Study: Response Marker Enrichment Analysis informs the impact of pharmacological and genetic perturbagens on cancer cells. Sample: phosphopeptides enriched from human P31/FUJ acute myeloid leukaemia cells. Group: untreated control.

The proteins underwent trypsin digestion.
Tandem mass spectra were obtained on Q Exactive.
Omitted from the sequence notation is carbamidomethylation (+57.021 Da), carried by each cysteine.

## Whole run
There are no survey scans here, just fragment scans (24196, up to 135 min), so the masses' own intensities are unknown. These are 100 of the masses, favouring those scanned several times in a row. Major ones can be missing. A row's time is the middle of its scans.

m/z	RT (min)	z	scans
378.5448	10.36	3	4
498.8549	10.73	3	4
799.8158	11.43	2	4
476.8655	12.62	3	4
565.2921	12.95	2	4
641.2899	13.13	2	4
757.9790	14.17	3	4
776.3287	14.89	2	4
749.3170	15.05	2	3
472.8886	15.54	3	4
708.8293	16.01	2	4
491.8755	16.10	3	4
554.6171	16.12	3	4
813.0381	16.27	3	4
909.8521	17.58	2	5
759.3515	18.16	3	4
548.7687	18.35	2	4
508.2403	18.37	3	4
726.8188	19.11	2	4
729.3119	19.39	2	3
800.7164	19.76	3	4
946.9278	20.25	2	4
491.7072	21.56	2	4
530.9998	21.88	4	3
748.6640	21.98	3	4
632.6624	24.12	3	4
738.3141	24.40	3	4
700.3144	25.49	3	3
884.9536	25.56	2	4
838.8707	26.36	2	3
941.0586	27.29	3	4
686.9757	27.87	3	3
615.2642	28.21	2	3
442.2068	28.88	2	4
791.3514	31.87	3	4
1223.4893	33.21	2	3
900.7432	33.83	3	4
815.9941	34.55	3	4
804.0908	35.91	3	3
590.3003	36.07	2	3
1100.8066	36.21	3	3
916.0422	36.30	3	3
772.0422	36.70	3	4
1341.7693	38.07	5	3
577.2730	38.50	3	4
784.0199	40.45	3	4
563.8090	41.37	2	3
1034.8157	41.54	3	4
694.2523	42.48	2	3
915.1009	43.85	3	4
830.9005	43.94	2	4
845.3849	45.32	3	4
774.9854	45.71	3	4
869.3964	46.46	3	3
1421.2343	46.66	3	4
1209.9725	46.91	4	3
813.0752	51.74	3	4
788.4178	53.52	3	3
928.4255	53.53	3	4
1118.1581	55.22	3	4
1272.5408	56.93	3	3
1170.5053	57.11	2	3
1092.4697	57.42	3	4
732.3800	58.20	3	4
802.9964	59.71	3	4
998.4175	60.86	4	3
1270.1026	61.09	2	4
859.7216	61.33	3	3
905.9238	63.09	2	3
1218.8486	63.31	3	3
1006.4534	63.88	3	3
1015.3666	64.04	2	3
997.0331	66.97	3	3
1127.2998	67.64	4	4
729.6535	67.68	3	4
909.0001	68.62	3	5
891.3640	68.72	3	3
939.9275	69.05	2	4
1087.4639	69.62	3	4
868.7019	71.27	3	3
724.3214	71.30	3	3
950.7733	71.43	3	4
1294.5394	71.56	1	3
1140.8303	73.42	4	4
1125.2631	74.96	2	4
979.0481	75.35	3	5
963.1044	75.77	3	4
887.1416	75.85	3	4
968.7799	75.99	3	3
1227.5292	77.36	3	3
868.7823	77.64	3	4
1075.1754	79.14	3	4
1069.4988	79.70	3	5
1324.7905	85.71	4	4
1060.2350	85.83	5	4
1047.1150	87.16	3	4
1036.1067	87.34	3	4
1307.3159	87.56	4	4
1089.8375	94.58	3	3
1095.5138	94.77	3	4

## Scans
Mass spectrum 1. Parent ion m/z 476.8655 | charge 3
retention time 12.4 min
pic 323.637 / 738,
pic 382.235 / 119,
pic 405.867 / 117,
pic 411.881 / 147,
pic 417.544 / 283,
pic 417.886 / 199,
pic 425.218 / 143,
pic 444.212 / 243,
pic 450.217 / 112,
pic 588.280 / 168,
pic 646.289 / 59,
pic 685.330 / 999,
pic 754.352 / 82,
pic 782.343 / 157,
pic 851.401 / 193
Candidates, best first:
  RRS(ph)PS(ph)PYYSR - 0.99
Marked peaks: {"685.330": "y5", "444.212": "parent-H3PO4+++", "851.401": "y7-H3PO4", "588.280": "y4", "425.218": "y3", "382.235": "b3-H3PO4", "754.352": "y6-H3PO4", "646.289": "b5-H3PO4"}

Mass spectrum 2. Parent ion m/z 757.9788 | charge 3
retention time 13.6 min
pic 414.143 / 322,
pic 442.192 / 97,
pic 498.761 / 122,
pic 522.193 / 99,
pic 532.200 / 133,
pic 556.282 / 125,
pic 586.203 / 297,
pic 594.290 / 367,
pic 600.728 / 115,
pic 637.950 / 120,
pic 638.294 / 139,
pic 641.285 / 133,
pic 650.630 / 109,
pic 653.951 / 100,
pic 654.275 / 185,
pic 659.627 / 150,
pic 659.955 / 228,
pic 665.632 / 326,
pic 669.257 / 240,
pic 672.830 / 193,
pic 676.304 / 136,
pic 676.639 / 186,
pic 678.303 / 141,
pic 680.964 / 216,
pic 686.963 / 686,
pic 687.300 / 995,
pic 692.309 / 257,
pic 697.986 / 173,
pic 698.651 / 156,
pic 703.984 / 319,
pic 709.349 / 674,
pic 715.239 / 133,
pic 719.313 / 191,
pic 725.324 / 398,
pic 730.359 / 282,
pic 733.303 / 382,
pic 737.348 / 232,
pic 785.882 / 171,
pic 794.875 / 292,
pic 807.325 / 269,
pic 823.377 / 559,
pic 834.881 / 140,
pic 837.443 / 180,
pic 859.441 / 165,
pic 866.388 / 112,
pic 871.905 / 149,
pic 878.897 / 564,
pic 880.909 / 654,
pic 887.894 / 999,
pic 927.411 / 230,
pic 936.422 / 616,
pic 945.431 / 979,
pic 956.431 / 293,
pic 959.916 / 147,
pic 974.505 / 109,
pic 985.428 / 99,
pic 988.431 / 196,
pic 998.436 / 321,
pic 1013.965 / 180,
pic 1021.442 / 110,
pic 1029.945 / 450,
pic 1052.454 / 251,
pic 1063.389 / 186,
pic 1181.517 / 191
Candidates, best first:
  M(ox)HEGDEGPGHHHKPGLGEGT(ph)P - 0.99
Marked peaks: {"945.431": "y19-H3PO4++", "709.349": "y8-H3PO4", "880.909": "y18-H3PO4++", "1029.945": "b20-H3PO4++", "725.324": "parent-H3PO4+++", "733.303": "b13++", "414.143": "b3", "586.203": "b5", "794.875": "y16-H3PO4++", "730.359": "y15-H3PO4++", "807.325": "y8", "669.257": "b12++", "988.431": "b19++", "1063.389": "b10", "1013.965": "y20-H3PO4++", "837.443": "y9-H3PO4", "959.916": "b18++", "834.881": "y16-H2O++", "715.239": "b6", "532.200": "b10++", "556.282": "y11-H3PO4++", "600.728": "b11++", "974.505": "y10-H3PO4", "985.428": "y19-H2O++", "522.193": "b5-CH4SO", "442.192": "y5-H3PO4"}

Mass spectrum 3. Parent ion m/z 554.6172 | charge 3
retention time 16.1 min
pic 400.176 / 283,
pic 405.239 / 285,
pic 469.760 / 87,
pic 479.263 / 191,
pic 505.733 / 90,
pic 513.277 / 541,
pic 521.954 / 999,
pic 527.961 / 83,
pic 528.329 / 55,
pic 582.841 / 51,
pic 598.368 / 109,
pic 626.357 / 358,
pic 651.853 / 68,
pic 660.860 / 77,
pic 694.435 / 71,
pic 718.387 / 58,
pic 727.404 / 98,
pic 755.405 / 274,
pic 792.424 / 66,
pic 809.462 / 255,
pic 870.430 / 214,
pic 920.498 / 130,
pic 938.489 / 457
Candidates, best first:
  RAGDLLEDS(ph)PKRPK - 0.90
Marked peaks: {"521.954": "parent-H3PO4+++", "513.277": "b5", "626.357": "b6", "405.239": "y7-H3PO4++", "755.405": "b7", "809.462": "y7-H3PO4", "870.430": "b8", "598.368": "a6", "727.404": "a7", "469.760": "y8-H3PO4++", "660.860": "b12-H3PO4++", "694.435": "y6-H3PO4", "582.841": "y10-H3PO4++"}

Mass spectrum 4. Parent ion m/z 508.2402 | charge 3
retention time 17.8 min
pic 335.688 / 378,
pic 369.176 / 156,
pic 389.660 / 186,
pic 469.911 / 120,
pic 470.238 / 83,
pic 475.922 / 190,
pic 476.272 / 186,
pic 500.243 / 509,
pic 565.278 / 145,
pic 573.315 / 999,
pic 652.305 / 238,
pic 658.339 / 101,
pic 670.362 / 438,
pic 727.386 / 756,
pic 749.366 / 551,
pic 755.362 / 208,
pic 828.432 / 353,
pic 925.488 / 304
Candidates, best first:
  HRHS(ph)PTGPPGFPR - 0.90
Marked peaks: {"573.315": "y5", "727.386": "y7", "500.243": "b4-H3PO4", "670.362": "y6", "335.688": "y6++", "828.432": "y8", "925.488": "y9", "755.362": "b7-H3PO4", "389.660": "b6-H2O++"}

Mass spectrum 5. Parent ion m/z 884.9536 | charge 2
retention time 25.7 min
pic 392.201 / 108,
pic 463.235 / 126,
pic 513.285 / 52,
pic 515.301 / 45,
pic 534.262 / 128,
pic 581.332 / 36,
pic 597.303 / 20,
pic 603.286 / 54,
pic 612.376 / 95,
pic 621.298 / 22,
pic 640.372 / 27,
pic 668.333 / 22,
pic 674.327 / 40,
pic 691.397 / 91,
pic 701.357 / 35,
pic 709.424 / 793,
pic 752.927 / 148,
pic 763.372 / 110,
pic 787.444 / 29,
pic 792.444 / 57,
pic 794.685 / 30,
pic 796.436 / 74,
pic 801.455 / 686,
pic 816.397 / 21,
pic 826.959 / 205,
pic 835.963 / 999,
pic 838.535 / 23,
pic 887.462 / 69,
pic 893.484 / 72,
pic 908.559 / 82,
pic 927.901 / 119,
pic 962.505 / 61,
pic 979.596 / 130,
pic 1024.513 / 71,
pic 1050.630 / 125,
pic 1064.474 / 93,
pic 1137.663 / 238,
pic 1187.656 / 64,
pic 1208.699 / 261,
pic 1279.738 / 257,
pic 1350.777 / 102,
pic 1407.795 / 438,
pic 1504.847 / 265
Candidates, best first:
  S(ph)PPGAAASAAAKPPPLSAK - 0.99
Marked peaks: {"835.963": "parent-H3PO4++", "709.424": "y7", "801.455": "y18++", "1407.795": "y16", "1504.847": "y17", "1208.699": "y13", "1279.738": "y14", "1137.663": "y12", "752.927": "y17++", "979.596": "y10", "534.262": "b7-H3PO4", "463.235": "b6-H3PO4", "1050.630": "y11", "763.372": "b10-H3PO4", "1350.777": "y15", "612.376": "y6", "908.559": "y9", "962.505": "b12-H3PO4", "792.444": "y18-H2O++", "640.372": "y14++", "621.298": "b8-H3PO4"}

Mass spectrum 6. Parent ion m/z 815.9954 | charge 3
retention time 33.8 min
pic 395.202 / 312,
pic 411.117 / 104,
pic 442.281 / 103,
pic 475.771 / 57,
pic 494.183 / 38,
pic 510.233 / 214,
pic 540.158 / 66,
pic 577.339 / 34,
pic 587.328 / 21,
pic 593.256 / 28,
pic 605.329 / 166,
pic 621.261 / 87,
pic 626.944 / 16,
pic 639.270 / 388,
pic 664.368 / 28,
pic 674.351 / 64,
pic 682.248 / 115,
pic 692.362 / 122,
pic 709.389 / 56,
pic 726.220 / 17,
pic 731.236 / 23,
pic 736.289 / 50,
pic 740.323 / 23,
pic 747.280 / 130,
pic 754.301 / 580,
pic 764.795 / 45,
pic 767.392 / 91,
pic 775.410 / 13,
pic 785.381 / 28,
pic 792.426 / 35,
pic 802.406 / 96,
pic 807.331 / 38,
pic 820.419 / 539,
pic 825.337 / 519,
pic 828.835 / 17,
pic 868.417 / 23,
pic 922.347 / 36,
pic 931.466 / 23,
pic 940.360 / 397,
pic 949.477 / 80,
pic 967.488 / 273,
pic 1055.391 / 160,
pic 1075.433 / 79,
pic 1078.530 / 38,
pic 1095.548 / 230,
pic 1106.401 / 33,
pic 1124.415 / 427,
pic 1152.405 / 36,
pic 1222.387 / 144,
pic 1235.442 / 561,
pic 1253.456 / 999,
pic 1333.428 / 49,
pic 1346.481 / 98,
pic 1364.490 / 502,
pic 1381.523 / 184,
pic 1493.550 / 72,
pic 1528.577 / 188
Candidates, best first:
  KVVDYSQFQES(ph)DDADEDYGR - 0.99
Marked peaks: {"1253.456": "y11-H3PO4", "754.301": "y6", "820.419": "b7", "825.337": "y7", "1124.415": "y10-H3PO4", "940.360": "y8", "639.270": "y5", "395.202": "y3", "967.488": "b8", "1095.548": "b9", "510.233": "y4", "1528.577": "y13-H3PO4", "1381.523": "y12-H3PO4", "605.329": "b5", "1055.391": "y9", "1222.387": "y10", "692.362": "b6", "802.406": "b7-H2O", "621.261": "y5-H2O", "949.477": "b8-H2O", "674.351": "b6-H2O", "736.289": "y6-H2O", "1333.428": "y11-H2O", "764.795": "y13-H3PO4++", "807.331": "y7-H2O", "922.347": "y8-H2O", "792.426": "a7", "664.368": "a6"}

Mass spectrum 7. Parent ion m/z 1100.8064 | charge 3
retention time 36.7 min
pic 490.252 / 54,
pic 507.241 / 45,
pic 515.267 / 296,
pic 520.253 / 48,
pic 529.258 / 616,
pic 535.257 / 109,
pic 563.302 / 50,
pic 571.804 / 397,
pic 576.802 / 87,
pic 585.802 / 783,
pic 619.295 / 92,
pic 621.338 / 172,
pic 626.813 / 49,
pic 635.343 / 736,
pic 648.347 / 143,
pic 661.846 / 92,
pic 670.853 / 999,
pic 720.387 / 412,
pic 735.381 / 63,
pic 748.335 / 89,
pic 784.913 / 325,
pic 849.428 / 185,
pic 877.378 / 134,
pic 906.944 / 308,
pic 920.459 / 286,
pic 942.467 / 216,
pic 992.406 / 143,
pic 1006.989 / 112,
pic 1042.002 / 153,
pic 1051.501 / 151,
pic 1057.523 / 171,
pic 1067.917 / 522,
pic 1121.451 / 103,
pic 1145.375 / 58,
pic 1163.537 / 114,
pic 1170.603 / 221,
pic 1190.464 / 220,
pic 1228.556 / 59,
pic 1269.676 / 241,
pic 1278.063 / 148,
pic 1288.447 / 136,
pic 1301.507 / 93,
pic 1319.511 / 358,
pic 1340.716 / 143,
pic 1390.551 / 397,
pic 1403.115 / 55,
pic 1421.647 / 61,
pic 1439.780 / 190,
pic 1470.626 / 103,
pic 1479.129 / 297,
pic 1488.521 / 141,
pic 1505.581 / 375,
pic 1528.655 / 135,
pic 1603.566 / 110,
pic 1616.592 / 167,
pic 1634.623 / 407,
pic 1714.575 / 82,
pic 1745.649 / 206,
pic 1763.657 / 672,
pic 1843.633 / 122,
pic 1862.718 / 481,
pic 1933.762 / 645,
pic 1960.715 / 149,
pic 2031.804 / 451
Candidates, best first:
  GSGPVHISGQHLVAVEEDAES(ph)EDEEEEDVK - 0.99
Marked peaks: {"670.853": "b14++", "585.802": "b12++", "635.343": "b13++", "1763.657": "y15-H3PO4", "1933.762": "y17-H3PO4", "529.258": "b11++", "1862.718": "y16-H3PO4", "720.387": "b15++", "1634.623": "y14-H3PO4", "1390.551": "y12-H3PO4", "1505.581": "y13-H3PO4", "1319.511": "y11-H3PO4", "784.913": "b16++", "906.944": "b18++", "1479.129": "b28-H3PO4++", "920.459": "b10", "1269.676": "b13", "1170.603": "b12", "1190.464": "y10-H3PO4", "942.467": "b19++", "1439.780": "b15", "849.428": "b17++", "1057.523": "b11", "1960.715": "y16", "1278.063": "y23-H3PO4++", "648.347": "b7", "1340.716": "b14", "992.406": "y8", "1488.521": "y12", "1288.447": "y10", "1528.655": "b29-H3PO4++", "877.378": "y7", "1843.633": "y15-H2O", "1163.537": "b23-H3PO4++", "1006.989": "b20++", "1603.566": "y13", "535.257": "b6", "1470.626": "b27++", "1121.451": "y9", "619.295": "y5", "661.846": "b14-H2O++", "748.335": "y6", "576.802": "b12-H2O++", "1714.575": "y14-H2O", "735.381": "b8", "1403.115": "y25-H3PO4++", "490.252": "y4", "520.253": "b11-H2O++"}

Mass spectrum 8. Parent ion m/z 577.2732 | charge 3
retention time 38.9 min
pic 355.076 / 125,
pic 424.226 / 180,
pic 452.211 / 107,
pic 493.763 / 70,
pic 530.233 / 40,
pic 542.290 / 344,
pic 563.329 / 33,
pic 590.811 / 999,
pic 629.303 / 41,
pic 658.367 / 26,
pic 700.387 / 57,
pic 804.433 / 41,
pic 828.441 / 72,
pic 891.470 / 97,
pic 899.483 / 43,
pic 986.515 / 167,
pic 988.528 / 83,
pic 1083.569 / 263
Candidates, best first:
  DS(ph)PGIPPSAGAHQLFR - 0.90
Marked peaks: {"590.811": "y11++", "542.290": "y10++", "1083.569": "y10", "986.515": "y9", "452.211": "b5-H3PO4", "828.441": "y7", "493.763": "y9++", "700.387": "y5", "899.483": "y8", "563.329": "y4"}

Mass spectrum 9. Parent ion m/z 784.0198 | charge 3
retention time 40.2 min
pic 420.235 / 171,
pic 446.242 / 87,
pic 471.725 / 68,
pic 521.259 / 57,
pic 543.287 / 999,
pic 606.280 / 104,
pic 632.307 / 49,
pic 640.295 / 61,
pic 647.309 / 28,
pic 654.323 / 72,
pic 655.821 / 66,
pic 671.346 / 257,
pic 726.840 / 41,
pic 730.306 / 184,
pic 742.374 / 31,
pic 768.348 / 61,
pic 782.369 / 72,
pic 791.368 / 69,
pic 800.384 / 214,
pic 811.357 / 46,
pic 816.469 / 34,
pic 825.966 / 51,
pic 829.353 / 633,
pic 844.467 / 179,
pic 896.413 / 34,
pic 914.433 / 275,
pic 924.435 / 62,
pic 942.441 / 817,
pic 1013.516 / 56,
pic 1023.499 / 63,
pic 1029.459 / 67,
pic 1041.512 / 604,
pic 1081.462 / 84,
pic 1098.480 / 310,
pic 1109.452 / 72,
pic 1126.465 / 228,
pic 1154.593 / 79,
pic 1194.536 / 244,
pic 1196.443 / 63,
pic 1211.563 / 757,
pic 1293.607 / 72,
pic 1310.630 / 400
Candidates, best first:
  RPPS(ph)PDVIVLS(ph)DNEQPSSPR - 0.99
Marked peaks: {"543.287": "y5", "942.441": "b8", "1211.563": "y11-H3PO4", "829.353": "b7", "1041.512": "b9", "1310.630": "y12-H3PO4", "1098.480": "y10-H3PO4", "914.433": "y8", "671.346": "y6", "800.384": "y7", "844.467": "b8-H3PO4", "420.235": "b4-H3PO4", "606.280": "y11-H3PO4++", "1154.593": "b10", "654.323": "y6-NH3", "782.369": "y7-H2O", "791.368": "b14-H3PO4++", "471.725": "b8++", "1029.459": "y9", "655.821": "y12-H3PO4++", "1023.499": "b9-H2O", "1196.443": "y10", "924.435": "b8-H2O", "521.259": "b9++", "1013.516": "a9", "632.307": "b6-H3PO4", "811.357": "b7-H2O", "726.840": "b13-H3PO4++", "896.413": "y8-H2O"}

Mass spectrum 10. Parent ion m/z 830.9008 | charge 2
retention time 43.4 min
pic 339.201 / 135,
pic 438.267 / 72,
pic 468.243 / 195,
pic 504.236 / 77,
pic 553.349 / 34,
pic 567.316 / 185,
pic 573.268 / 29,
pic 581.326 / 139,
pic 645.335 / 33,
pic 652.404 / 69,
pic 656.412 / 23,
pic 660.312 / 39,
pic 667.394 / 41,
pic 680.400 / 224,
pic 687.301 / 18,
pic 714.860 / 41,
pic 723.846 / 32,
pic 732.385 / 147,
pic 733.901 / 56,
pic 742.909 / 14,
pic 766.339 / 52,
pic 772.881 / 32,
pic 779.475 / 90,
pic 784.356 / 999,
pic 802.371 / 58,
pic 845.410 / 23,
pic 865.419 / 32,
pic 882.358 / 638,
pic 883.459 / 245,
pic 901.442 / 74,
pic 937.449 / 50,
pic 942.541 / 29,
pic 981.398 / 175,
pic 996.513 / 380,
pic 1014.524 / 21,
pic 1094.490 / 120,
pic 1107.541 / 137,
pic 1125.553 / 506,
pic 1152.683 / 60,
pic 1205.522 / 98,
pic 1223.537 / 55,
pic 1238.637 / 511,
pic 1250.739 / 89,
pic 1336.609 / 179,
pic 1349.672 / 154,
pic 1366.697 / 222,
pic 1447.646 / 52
Candidates, best first:
  VPQLEIVPNS(ph)AEER - 0.99
Marked peaks: {"784.356": "y7-H3PO4", "1238.637": "y11-H3PO4", "1125.553": "y10-H3PO4", "996.513": "y9-H3PO4", "680.400": "b6", "1366.697": "y12-H3PO4", "468.243": "internal-PQLE", "567.316": "b5", "1336.609": "y11", "981.398": "y8", "732.385": "y13-H3PO4++", "581.326": "internal-PQLEI", "339.201": "internal-PQL", "1094.490": "y9", "1205.522": "y10-H2O", "779.475": "b7", "504.236": "y4", "438.267": "b4", "652.404": "a6", "1223.537": "y10", "1447.646": "y12-NH3", "723.846": "y12-H2O++", "573.268": "y5-H3PO4", "687.301": "y6-H3PO4"}

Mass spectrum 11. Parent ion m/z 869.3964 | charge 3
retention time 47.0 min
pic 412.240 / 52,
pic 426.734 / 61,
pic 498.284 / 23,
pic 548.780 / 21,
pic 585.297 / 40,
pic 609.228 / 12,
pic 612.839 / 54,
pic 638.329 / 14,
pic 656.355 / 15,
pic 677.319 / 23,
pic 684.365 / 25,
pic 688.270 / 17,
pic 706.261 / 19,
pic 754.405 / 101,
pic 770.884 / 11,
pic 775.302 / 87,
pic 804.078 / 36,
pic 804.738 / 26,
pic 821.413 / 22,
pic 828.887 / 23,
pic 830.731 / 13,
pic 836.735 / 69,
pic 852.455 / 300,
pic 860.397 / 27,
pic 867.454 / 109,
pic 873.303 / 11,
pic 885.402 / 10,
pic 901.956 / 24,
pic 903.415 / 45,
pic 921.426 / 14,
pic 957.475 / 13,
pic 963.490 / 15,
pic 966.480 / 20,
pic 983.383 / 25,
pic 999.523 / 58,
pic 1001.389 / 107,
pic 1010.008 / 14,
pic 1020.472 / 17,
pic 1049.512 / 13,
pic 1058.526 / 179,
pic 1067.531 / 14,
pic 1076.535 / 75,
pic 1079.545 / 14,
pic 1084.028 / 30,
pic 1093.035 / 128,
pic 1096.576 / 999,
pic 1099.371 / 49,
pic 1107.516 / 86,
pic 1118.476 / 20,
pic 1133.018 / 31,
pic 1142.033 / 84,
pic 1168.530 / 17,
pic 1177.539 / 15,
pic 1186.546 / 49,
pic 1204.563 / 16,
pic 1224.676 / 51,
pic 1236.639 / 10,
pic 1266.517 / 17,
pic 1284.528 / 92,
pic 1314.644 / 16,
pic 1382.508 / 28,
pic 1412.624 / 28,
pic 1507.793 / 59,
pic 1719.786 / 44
Candidates, best first:
  KPS(ph)PSES(ph)PEPWKPFPAVSPEPR - 0.98
Marked peaks: {"1096.576": "y10", "852.455": "y8", "1058.526": "y19-H3PO4++", "867.454": "y15++", "1001.389": "b9-H3PO4", "754.405": "y13++", "1284.528": "b11-H3PO4", "775.302": "b7-H3PO4", "1107.516": "y19++", "1142.033": "y20-H3PO4++", "836.735": "parent-H3PO4+++", "426.734": "y8++", "1507.793": "y13", "999.523": "y9", "612.839": "y11++", "1224.676": "y11", "1099.371": "b9", "585.297": "y5", "1382.508": "b11", "1412.624": "b12-H3PO4", "684.365": "y6", "901.956": "y16-H3PO4++", "966.480": "y17-H3PO4++", "688.270": "b6-H2O", "656.355": "internal-PWKPF", "1079.545": "y10-NH3", "1010.008": "y18-H3PO4++", "638.329": "internal-PEPWK"}

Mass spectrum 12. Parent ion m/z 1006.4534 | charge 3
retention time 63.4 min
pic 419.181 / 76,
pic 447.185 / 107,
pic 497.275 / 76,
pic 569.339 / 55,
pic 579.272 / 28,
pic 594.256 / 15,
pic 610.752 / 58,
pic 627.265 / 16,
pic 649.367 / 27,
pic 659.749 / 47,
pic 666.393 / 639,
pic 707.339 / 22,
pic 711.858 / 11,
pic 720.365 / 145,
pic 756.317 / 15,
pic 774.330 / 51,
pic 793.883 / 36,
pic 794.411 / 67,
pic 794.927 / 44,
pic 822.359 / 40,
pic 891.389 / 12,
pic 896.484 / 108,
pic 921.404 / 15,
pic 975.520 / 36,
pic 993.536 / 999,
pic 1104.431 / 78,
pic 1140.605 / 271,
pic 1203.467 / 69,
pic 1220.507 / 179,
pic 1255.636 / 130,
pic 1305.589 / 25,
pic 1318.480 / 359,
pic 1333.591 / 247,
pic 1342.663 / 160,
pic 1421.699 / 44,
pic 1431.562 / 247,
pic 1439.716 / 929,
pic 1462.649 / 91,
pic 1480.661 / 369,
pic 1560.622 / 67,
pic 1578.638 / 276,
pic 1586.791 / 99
Candidates, best first:
  KTSFDQDS(ph)DVDIFPSDFPTEPPSLPR - 0.99
Marked peaks: {"993.536": "y9", "1439.716": "y13", "666.393": "y6", "1480.661": "b13-H3PO4", "1318.480": "b11", "1578.638": "b13", "1140.605": "y10", "1431.562": "b12", "1333.591": "b12-H3PO4", "1220.507": "b11-H3PO4", "1342.663": "y12", "720.365": "y13++", "1255.636": "y11", "896.484": "y8", "447.185": "internal-FPSD", "1586.791": "y14", "497.275": "y9++", "1203.467": "b10", "1560.622": "b13-H2O", "610.752": "b11-H3PO4++", "569.339": "y5", "659.749": "b11++", "1421.699": "y13-H2O", "822.359": "b7", "793.883": "y14++", "975.520": "y9-H2O", "579.272": "b5", "649.367": "y6-NH3", "707.339": "b6", "891.389": "b8-H3PO4", "711.858": "y13-NH3++"}

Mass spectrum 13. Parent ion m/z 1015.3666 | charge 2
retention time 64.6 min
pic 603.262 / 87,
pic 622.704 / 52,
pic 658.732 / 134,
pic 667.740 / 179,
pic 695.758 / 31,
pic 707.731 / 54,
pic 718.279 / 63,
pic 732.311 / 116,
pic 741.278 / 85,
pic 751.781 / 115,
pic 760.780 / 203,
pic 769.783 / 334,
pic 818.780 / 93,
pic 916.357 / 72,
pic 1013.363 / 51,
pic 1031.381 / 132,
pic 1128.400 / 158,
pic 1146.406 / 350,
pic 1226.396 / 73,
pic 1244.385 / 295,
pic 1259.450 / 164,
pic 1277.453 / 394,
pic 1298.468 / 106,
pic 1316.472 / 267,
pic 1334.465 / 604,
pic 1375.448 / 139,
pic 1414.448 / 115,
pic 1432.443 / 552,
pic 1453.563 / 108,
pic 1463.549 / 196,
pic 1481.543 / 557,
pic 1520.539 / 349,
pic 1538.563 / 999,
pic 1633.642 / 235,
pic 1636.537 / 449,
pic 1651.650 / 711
Candidates, best first:
  KEESEES(ph)DDDMGFGLFD - 0.95
Marked peaks: {"1538.563": "b14-H3PO4", "1651.650": "b15-H3PO4", "1334.465": "b12-H3PO4", "1481.543": "b13-H3PO4", "1432.443": "b12", "1636.537": "b14", "1277.453": "b11-H3PO4", "1146.406": "b10-H3PO4", "769.783": "b14-H3PO4++", "1244.385": "b10", "667.740": "b12-H3PO4++", "1375.448": "b11", "1031.381": "b9-H3PO4", "732.311": "b6", "1414.448": "b12-H2O", "818.780": "b14++", "603.262": "b5", "741.278": "b13-H3PO4++", "1226.396": "b10-H2O", "916.357": "b8-H3PO4", "707.731": "b12-H2O++", "622.704": "b10++"}

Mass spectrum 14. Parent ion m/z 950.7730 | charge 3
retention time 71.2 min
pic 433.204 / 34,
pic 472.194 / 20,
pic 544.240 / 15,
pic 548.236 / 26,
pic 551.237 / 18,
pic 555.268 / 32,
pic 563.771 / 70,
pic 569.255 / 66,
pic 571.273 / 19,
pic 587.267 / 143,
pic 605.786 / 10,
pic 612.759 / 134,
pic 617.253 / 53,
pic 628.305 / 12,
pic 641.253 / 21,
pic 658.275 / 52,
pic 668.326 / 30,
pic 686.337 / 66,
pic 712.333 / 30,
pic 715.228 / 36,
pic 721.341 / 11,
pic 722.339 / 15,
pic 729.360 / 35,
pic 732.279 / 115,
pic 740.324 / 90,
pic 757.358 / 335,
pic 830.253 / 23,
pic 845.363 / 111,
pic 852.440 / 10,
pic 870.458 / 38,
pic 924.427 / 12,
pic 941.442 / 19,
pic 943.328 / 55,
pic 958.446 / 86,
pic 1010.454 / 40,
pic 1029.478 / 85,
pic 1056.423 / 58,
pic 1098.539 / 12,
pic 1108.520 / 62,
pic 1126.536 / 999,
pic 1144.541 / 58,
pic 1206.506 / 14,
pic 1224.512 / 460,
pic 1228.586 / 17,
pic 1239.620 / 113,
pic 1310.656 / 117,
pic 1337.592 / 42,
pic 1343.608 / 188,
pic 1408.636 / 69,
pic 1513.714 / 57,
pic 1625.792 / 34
Candidates, best first:
  WVEENVPSSVTDVALPALLDS(ph)DEER - 0.99
Marked peaks: {"1126.536": "y10-H3PO4", "1224.512": "y10", "757.358": "b6", "1343.608": "b12", "587.267": "internal-PSSVTD", "612.759": "y10++", "1310.656": "y12-H3PO4", "732.279": "y6-H3PO4", "1239.620": "y11-H3PO4", "845.363": "y7-H3PO4", "740.324": "b6-NH3", "958.446": "y8-H3PO4", "1029.478": "y9-H3PO4", "563.771": "y10-H3PO4++", "1408.636": "y12", "1056.423": "y8", "1513.714": "b14", "943.328": "y7", "617.253": "y5-H3PO4", "658.275": "b5", "1337.592": "y11", "1010.454": "b9-H2O", "715.228": "y5", "729.360": "a6", "1625.792": "y15-H3PO4", "433.204": "y3", "548.236": "y4", "830.253": "y6", "641.253": "b5-NH3", "941.442": "b8", "1228.586": "b11", "544.240": "b4", "1206.506": "y10-H2O"}

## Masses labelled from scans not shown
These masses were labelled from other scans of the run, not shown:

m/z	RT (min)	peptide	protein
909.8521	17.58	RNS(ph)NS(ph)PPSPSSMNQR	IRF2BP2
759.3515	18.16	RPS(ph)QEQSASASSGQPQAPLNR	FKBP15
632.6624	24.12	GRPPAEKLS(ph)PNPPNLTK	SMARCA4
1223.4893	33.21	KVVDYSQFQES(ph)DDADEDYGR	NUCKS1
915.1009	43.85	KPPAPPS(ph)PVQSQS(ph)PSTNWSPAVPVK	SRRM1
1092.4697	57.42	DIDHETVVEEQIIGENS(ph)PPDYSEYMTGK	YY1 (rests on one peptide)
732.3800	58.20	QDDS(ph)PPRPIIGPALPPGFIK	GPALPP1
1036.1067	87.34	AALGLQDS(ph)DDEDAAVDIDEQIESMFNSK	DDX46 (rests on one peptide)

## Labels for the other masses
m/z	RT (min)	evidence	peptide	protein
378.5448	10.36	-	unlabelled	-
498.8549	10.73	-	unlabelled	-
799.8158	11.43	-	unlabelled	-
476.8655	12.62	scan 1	RRS(ph)PS(ph)PYYSR	TRA2B (or a close relative)
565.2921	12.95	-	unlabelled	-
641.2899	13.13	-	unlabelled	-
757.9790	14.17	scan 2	M(ox)HEGDEGPGHHHKPGLGEGT(ph)P	S100A9
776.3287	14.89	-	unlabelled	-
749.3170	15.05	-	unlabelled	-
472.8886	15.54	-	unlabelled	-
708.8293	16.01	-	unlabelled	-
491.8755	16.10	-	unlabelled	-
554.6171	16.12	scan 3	RAGDLLEDS(ph)PKRPK	HDGF
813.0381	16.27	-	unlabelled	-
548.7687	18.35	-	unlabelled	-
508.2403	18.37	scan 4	HRHS(ph)PTGPPGFPR	RBM10
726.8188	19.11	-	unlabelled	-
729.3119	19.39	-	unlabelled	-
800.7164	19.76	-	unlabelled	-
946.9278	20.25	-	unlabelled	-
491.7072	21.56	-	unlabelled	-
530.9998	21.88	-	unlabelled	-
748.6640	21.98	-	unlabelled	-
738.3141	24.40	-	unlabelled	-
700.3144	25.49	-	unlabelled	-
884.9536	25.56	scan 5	S(ph)PPGAAASAAAKPPPLSAK	IRF2BP2
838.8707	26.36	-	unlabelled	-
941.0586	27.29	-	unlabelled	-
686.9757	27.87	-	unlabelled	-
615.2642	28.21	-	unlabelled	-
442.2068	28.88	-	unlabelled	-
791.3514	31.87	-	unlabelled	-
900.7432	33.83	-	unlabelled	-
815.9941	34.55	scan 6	KVVDYSQFQES(ph)DDADEDYGR	NUCKS1
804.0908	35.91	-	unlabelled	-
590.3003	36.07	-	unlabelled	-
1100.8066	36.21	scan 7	GSGPVHISGQHLVAVEEDAES(ph)EDEEEEDVK	NPM1
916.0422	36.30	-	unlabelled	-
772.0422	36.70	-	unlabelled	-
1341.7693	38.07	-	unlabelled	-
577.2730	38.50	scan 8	DS(ph)PGIPPSAGAHQLFR	RPS6KA1
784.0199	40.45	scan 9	RPPS(ph)PDVIVLS(ph)DNEQPSSPR	GATAD2A
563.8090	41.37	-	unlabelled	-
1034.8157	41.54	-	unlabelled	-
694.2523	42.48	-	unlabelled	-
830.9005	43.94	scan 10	VPQLEIVPNS(ph)AEER	CSN1S1 of Bos taurus, a contaminant
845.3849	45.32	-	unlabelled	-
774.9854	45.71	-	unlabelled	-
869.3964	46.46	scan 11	KPS(ph)PSES(ph)PEPWKPFPAVSPEPR	CHAMP1
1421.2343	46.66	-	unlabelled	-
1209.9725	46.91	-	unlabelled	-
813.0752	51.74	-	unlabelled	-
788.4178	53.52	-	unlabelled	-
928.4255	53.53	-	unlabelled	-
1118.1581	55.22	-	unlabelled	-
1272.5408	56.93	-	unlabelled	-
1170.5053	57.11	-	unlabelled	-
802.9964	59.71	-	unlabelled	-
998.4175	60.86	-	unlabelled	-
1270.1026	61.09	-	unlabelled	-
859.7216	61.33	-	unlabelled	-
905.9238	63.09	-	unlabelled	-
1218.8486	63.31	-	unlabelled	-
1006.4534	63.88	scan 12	KTSFDQDS(ph)DVDIFPSDFPTEPPSLPR	TOP2B
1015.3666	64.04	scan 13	KEESEES(ph)DDDMGFGLFD	RPLP2 (or a close relative)
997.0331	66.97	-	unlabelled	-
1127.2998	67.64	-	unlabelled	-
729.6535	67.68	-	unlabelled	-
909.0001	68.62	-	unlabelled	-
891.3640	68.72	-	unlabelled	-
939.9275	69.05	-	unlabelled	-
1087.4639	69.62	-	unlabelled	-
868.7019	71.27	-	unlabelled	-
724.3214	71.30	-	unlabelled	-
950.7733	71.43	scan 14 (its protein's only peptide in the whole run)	WVEENVPSSVTDVALPALLDS(ph)DEER	TMEM87A (rests on one peptide)
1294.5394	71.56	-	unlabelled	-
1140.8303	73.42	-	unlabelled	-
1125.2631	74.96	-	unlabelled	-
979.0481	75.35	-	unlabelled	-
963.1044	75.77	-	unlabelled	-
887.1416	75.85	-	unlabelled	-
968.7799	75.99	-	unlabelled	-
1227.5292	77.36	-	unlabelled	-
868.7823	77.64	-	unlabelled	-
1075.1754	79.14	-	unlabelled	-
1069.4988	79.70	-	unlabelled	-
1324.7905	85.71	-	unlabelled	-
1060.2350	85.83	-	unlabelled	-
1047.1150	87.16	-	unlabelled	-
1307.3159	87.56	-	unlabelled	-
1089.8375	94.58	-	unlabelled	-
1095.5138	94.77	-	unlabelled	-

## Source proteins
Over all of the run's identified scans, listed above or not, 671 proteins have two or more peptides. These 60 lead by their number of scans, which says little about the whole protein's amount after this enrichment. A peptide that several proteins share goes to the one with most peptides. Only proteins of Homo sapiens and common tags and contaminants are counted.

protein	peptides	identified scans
Serine/arginine repetitive matrix protein 2 (SRRM2, Q9UQ35)	39	105
Nucleophosmin (NPM1, P06748)	19	98
Retinoblastoma-associated protein (RB1, P06400)	12	54
Eukaryotic translation initiation factor 4E-binding protein 1 (EIF4EBP1, Q13541)	5	49
Serine/arginine repetitive matrix protein 1 (SRRM1, Q8IYB3)	20	46
Histone H1.5 (H1-5, P16401)	7	45
Actin, cytoplasmic 1 (ACTB, P60709) (or a close relative)	17	43
Interferon regulatory factor 2-binding protein 2 (IRF2BP2, Q7Z5L9)	10	40
Transcription intermediary factor 1-beta (TRIM28, Q13263)	10	39
Large ribosomal subunit protein P2 (RPLP2, P05387)	5	38
Lymphocyte-specific protein 1 (LSP1, P33241)	3	38
Histone deacetylase 2 (HDAC2, Q92769)	6	37
Plastin-2 (LCP1, P13796)	19	33
Cofilin-1 (CFL1, P23528)	7	33
Protein LSM14 homolog A (LSM14A, Q8ND56)	7	30
Poly(rC)-binding protein 1 (PCBP1, Q15365)	4	29
Heterogeneous nuclear ribonucleoprotein U (HNRNPU, Q00839)	12	28
Bcl-2-associated transcription factor 1 (BCLAF1, Q9NYF8)	12	28
Stathmin (STMN1, P16949)	5	28
Ubiquitin-associated protein 2-like (UBAP2L, Q14157)	7	25
Tubulin beta chain (TUBB, P07437)	14	23
Eukaryotic translation initiation factor 2 subunit 2 (EIF2S2, P20042)	4	23
Protein S100-A9 (S100A9, P06702)	2	23
Heat shock protein HSP 90-beta (HSP90AB1, P08238)	14	22
Alpha-enolase (ENO1, P06733)	13	22
Chromosome alignment-maintaining phosphoprotein 1 (CHAMP1, Q96JM3)	8	22
Histone H1.4 (H1-4, P10412)	7	22
Reticulon-4 (RTN4, Q9NQC3)	3	22
Bridging integrator 2 (BIN2, Q9UBW5)	10	20
RAS protein activator like-3 (RASAL3, Q86YV0)	9	20
Nuclear ubiquitous casein and cyclin-dependent kinase substrate 1 (NUCKS1, Q9H1E3)	7	20
ATP-binding cassette sub-family F member 1 (ABCF1, Q8NE71)	5	20
Heat shock cognate 71 kDa protein (HSPA8, P11142)	12	19
Alpha-S1-casein (CSN1S1, P02662, Bos taurus), a common contaminant	6	19
Lamina-associated polypeptide 2, isoforms beta/gamma (TMPO, P42167)	3	19
Thyroid hormone receptor-associated protein 3 (THRAP3, Q9Y2W1)	13	18
Proliferation marker protein Ki-67 (MKI67, P46013)	11	18
Microtubule-associated protein 4 (MAP4, P27816)	10	18
Rho GTPase-activating protein 45 (ARHGAP45, Q92619)	8	18
Ataxin-2-like protein (ATXN2L, Q8WWM7)	6	18
Hepatoma-derived growth factor (HDGF, P51858)	6	18
Pinin (PNN, Q9H307)	5	18
Pyruvate kinase PKM (PKM, P14618)	13	17
La-related protein 1 (LARP1, Q6PKG0)	9	17
Treacle protein (TCOF1, Q13428)	9	17
DNA replication licensing factor MCM2 (MCM2, P49736)	6	17
Rho guanine nucleotide exchange factor 2 (ARHGEF2, Q92974)	5	17
TP53-binding protein 1 (TP53BP1, Q12888)	12	16
Elongation factor 1-alpha 1 (EEF1A1, P68104) (or a close relative)	11	16
DNA topoisomerase 2-beta (TOP2B, Q02880)	6	16
Heterogeneous nuclear ribonucleoprotein K (HNRNPK, P61978)	6	16
Ras GTPase-activating protein-binding protein 1 (G3BP1, Q13283)	4	16
Poly(rC)-binding protein 2 (PCBP2, Q15366)	3	16
Insulin receptor substrate 2 (IRS2, Q9Y4H2)	9	15
Zinc finger CCCH domain-containing protein 13 (ZC3H13, Q5T200)	9	15
Tubulin alpha-1B chain (TUBA1B, P68363) (or a close relative)	9	15
Heterogeneous nuclear ribonucleoproteins C1/C2 (HNRNPC, P07910)	7	15
Glyceraldehyde-3-phosphate dehydrogenase (GAPDH, P04406)	6	15
Microtubule-associated protein 1S (MAP1S, Q66K74)	5	15
Calnexin (CANX, P27824)	4	15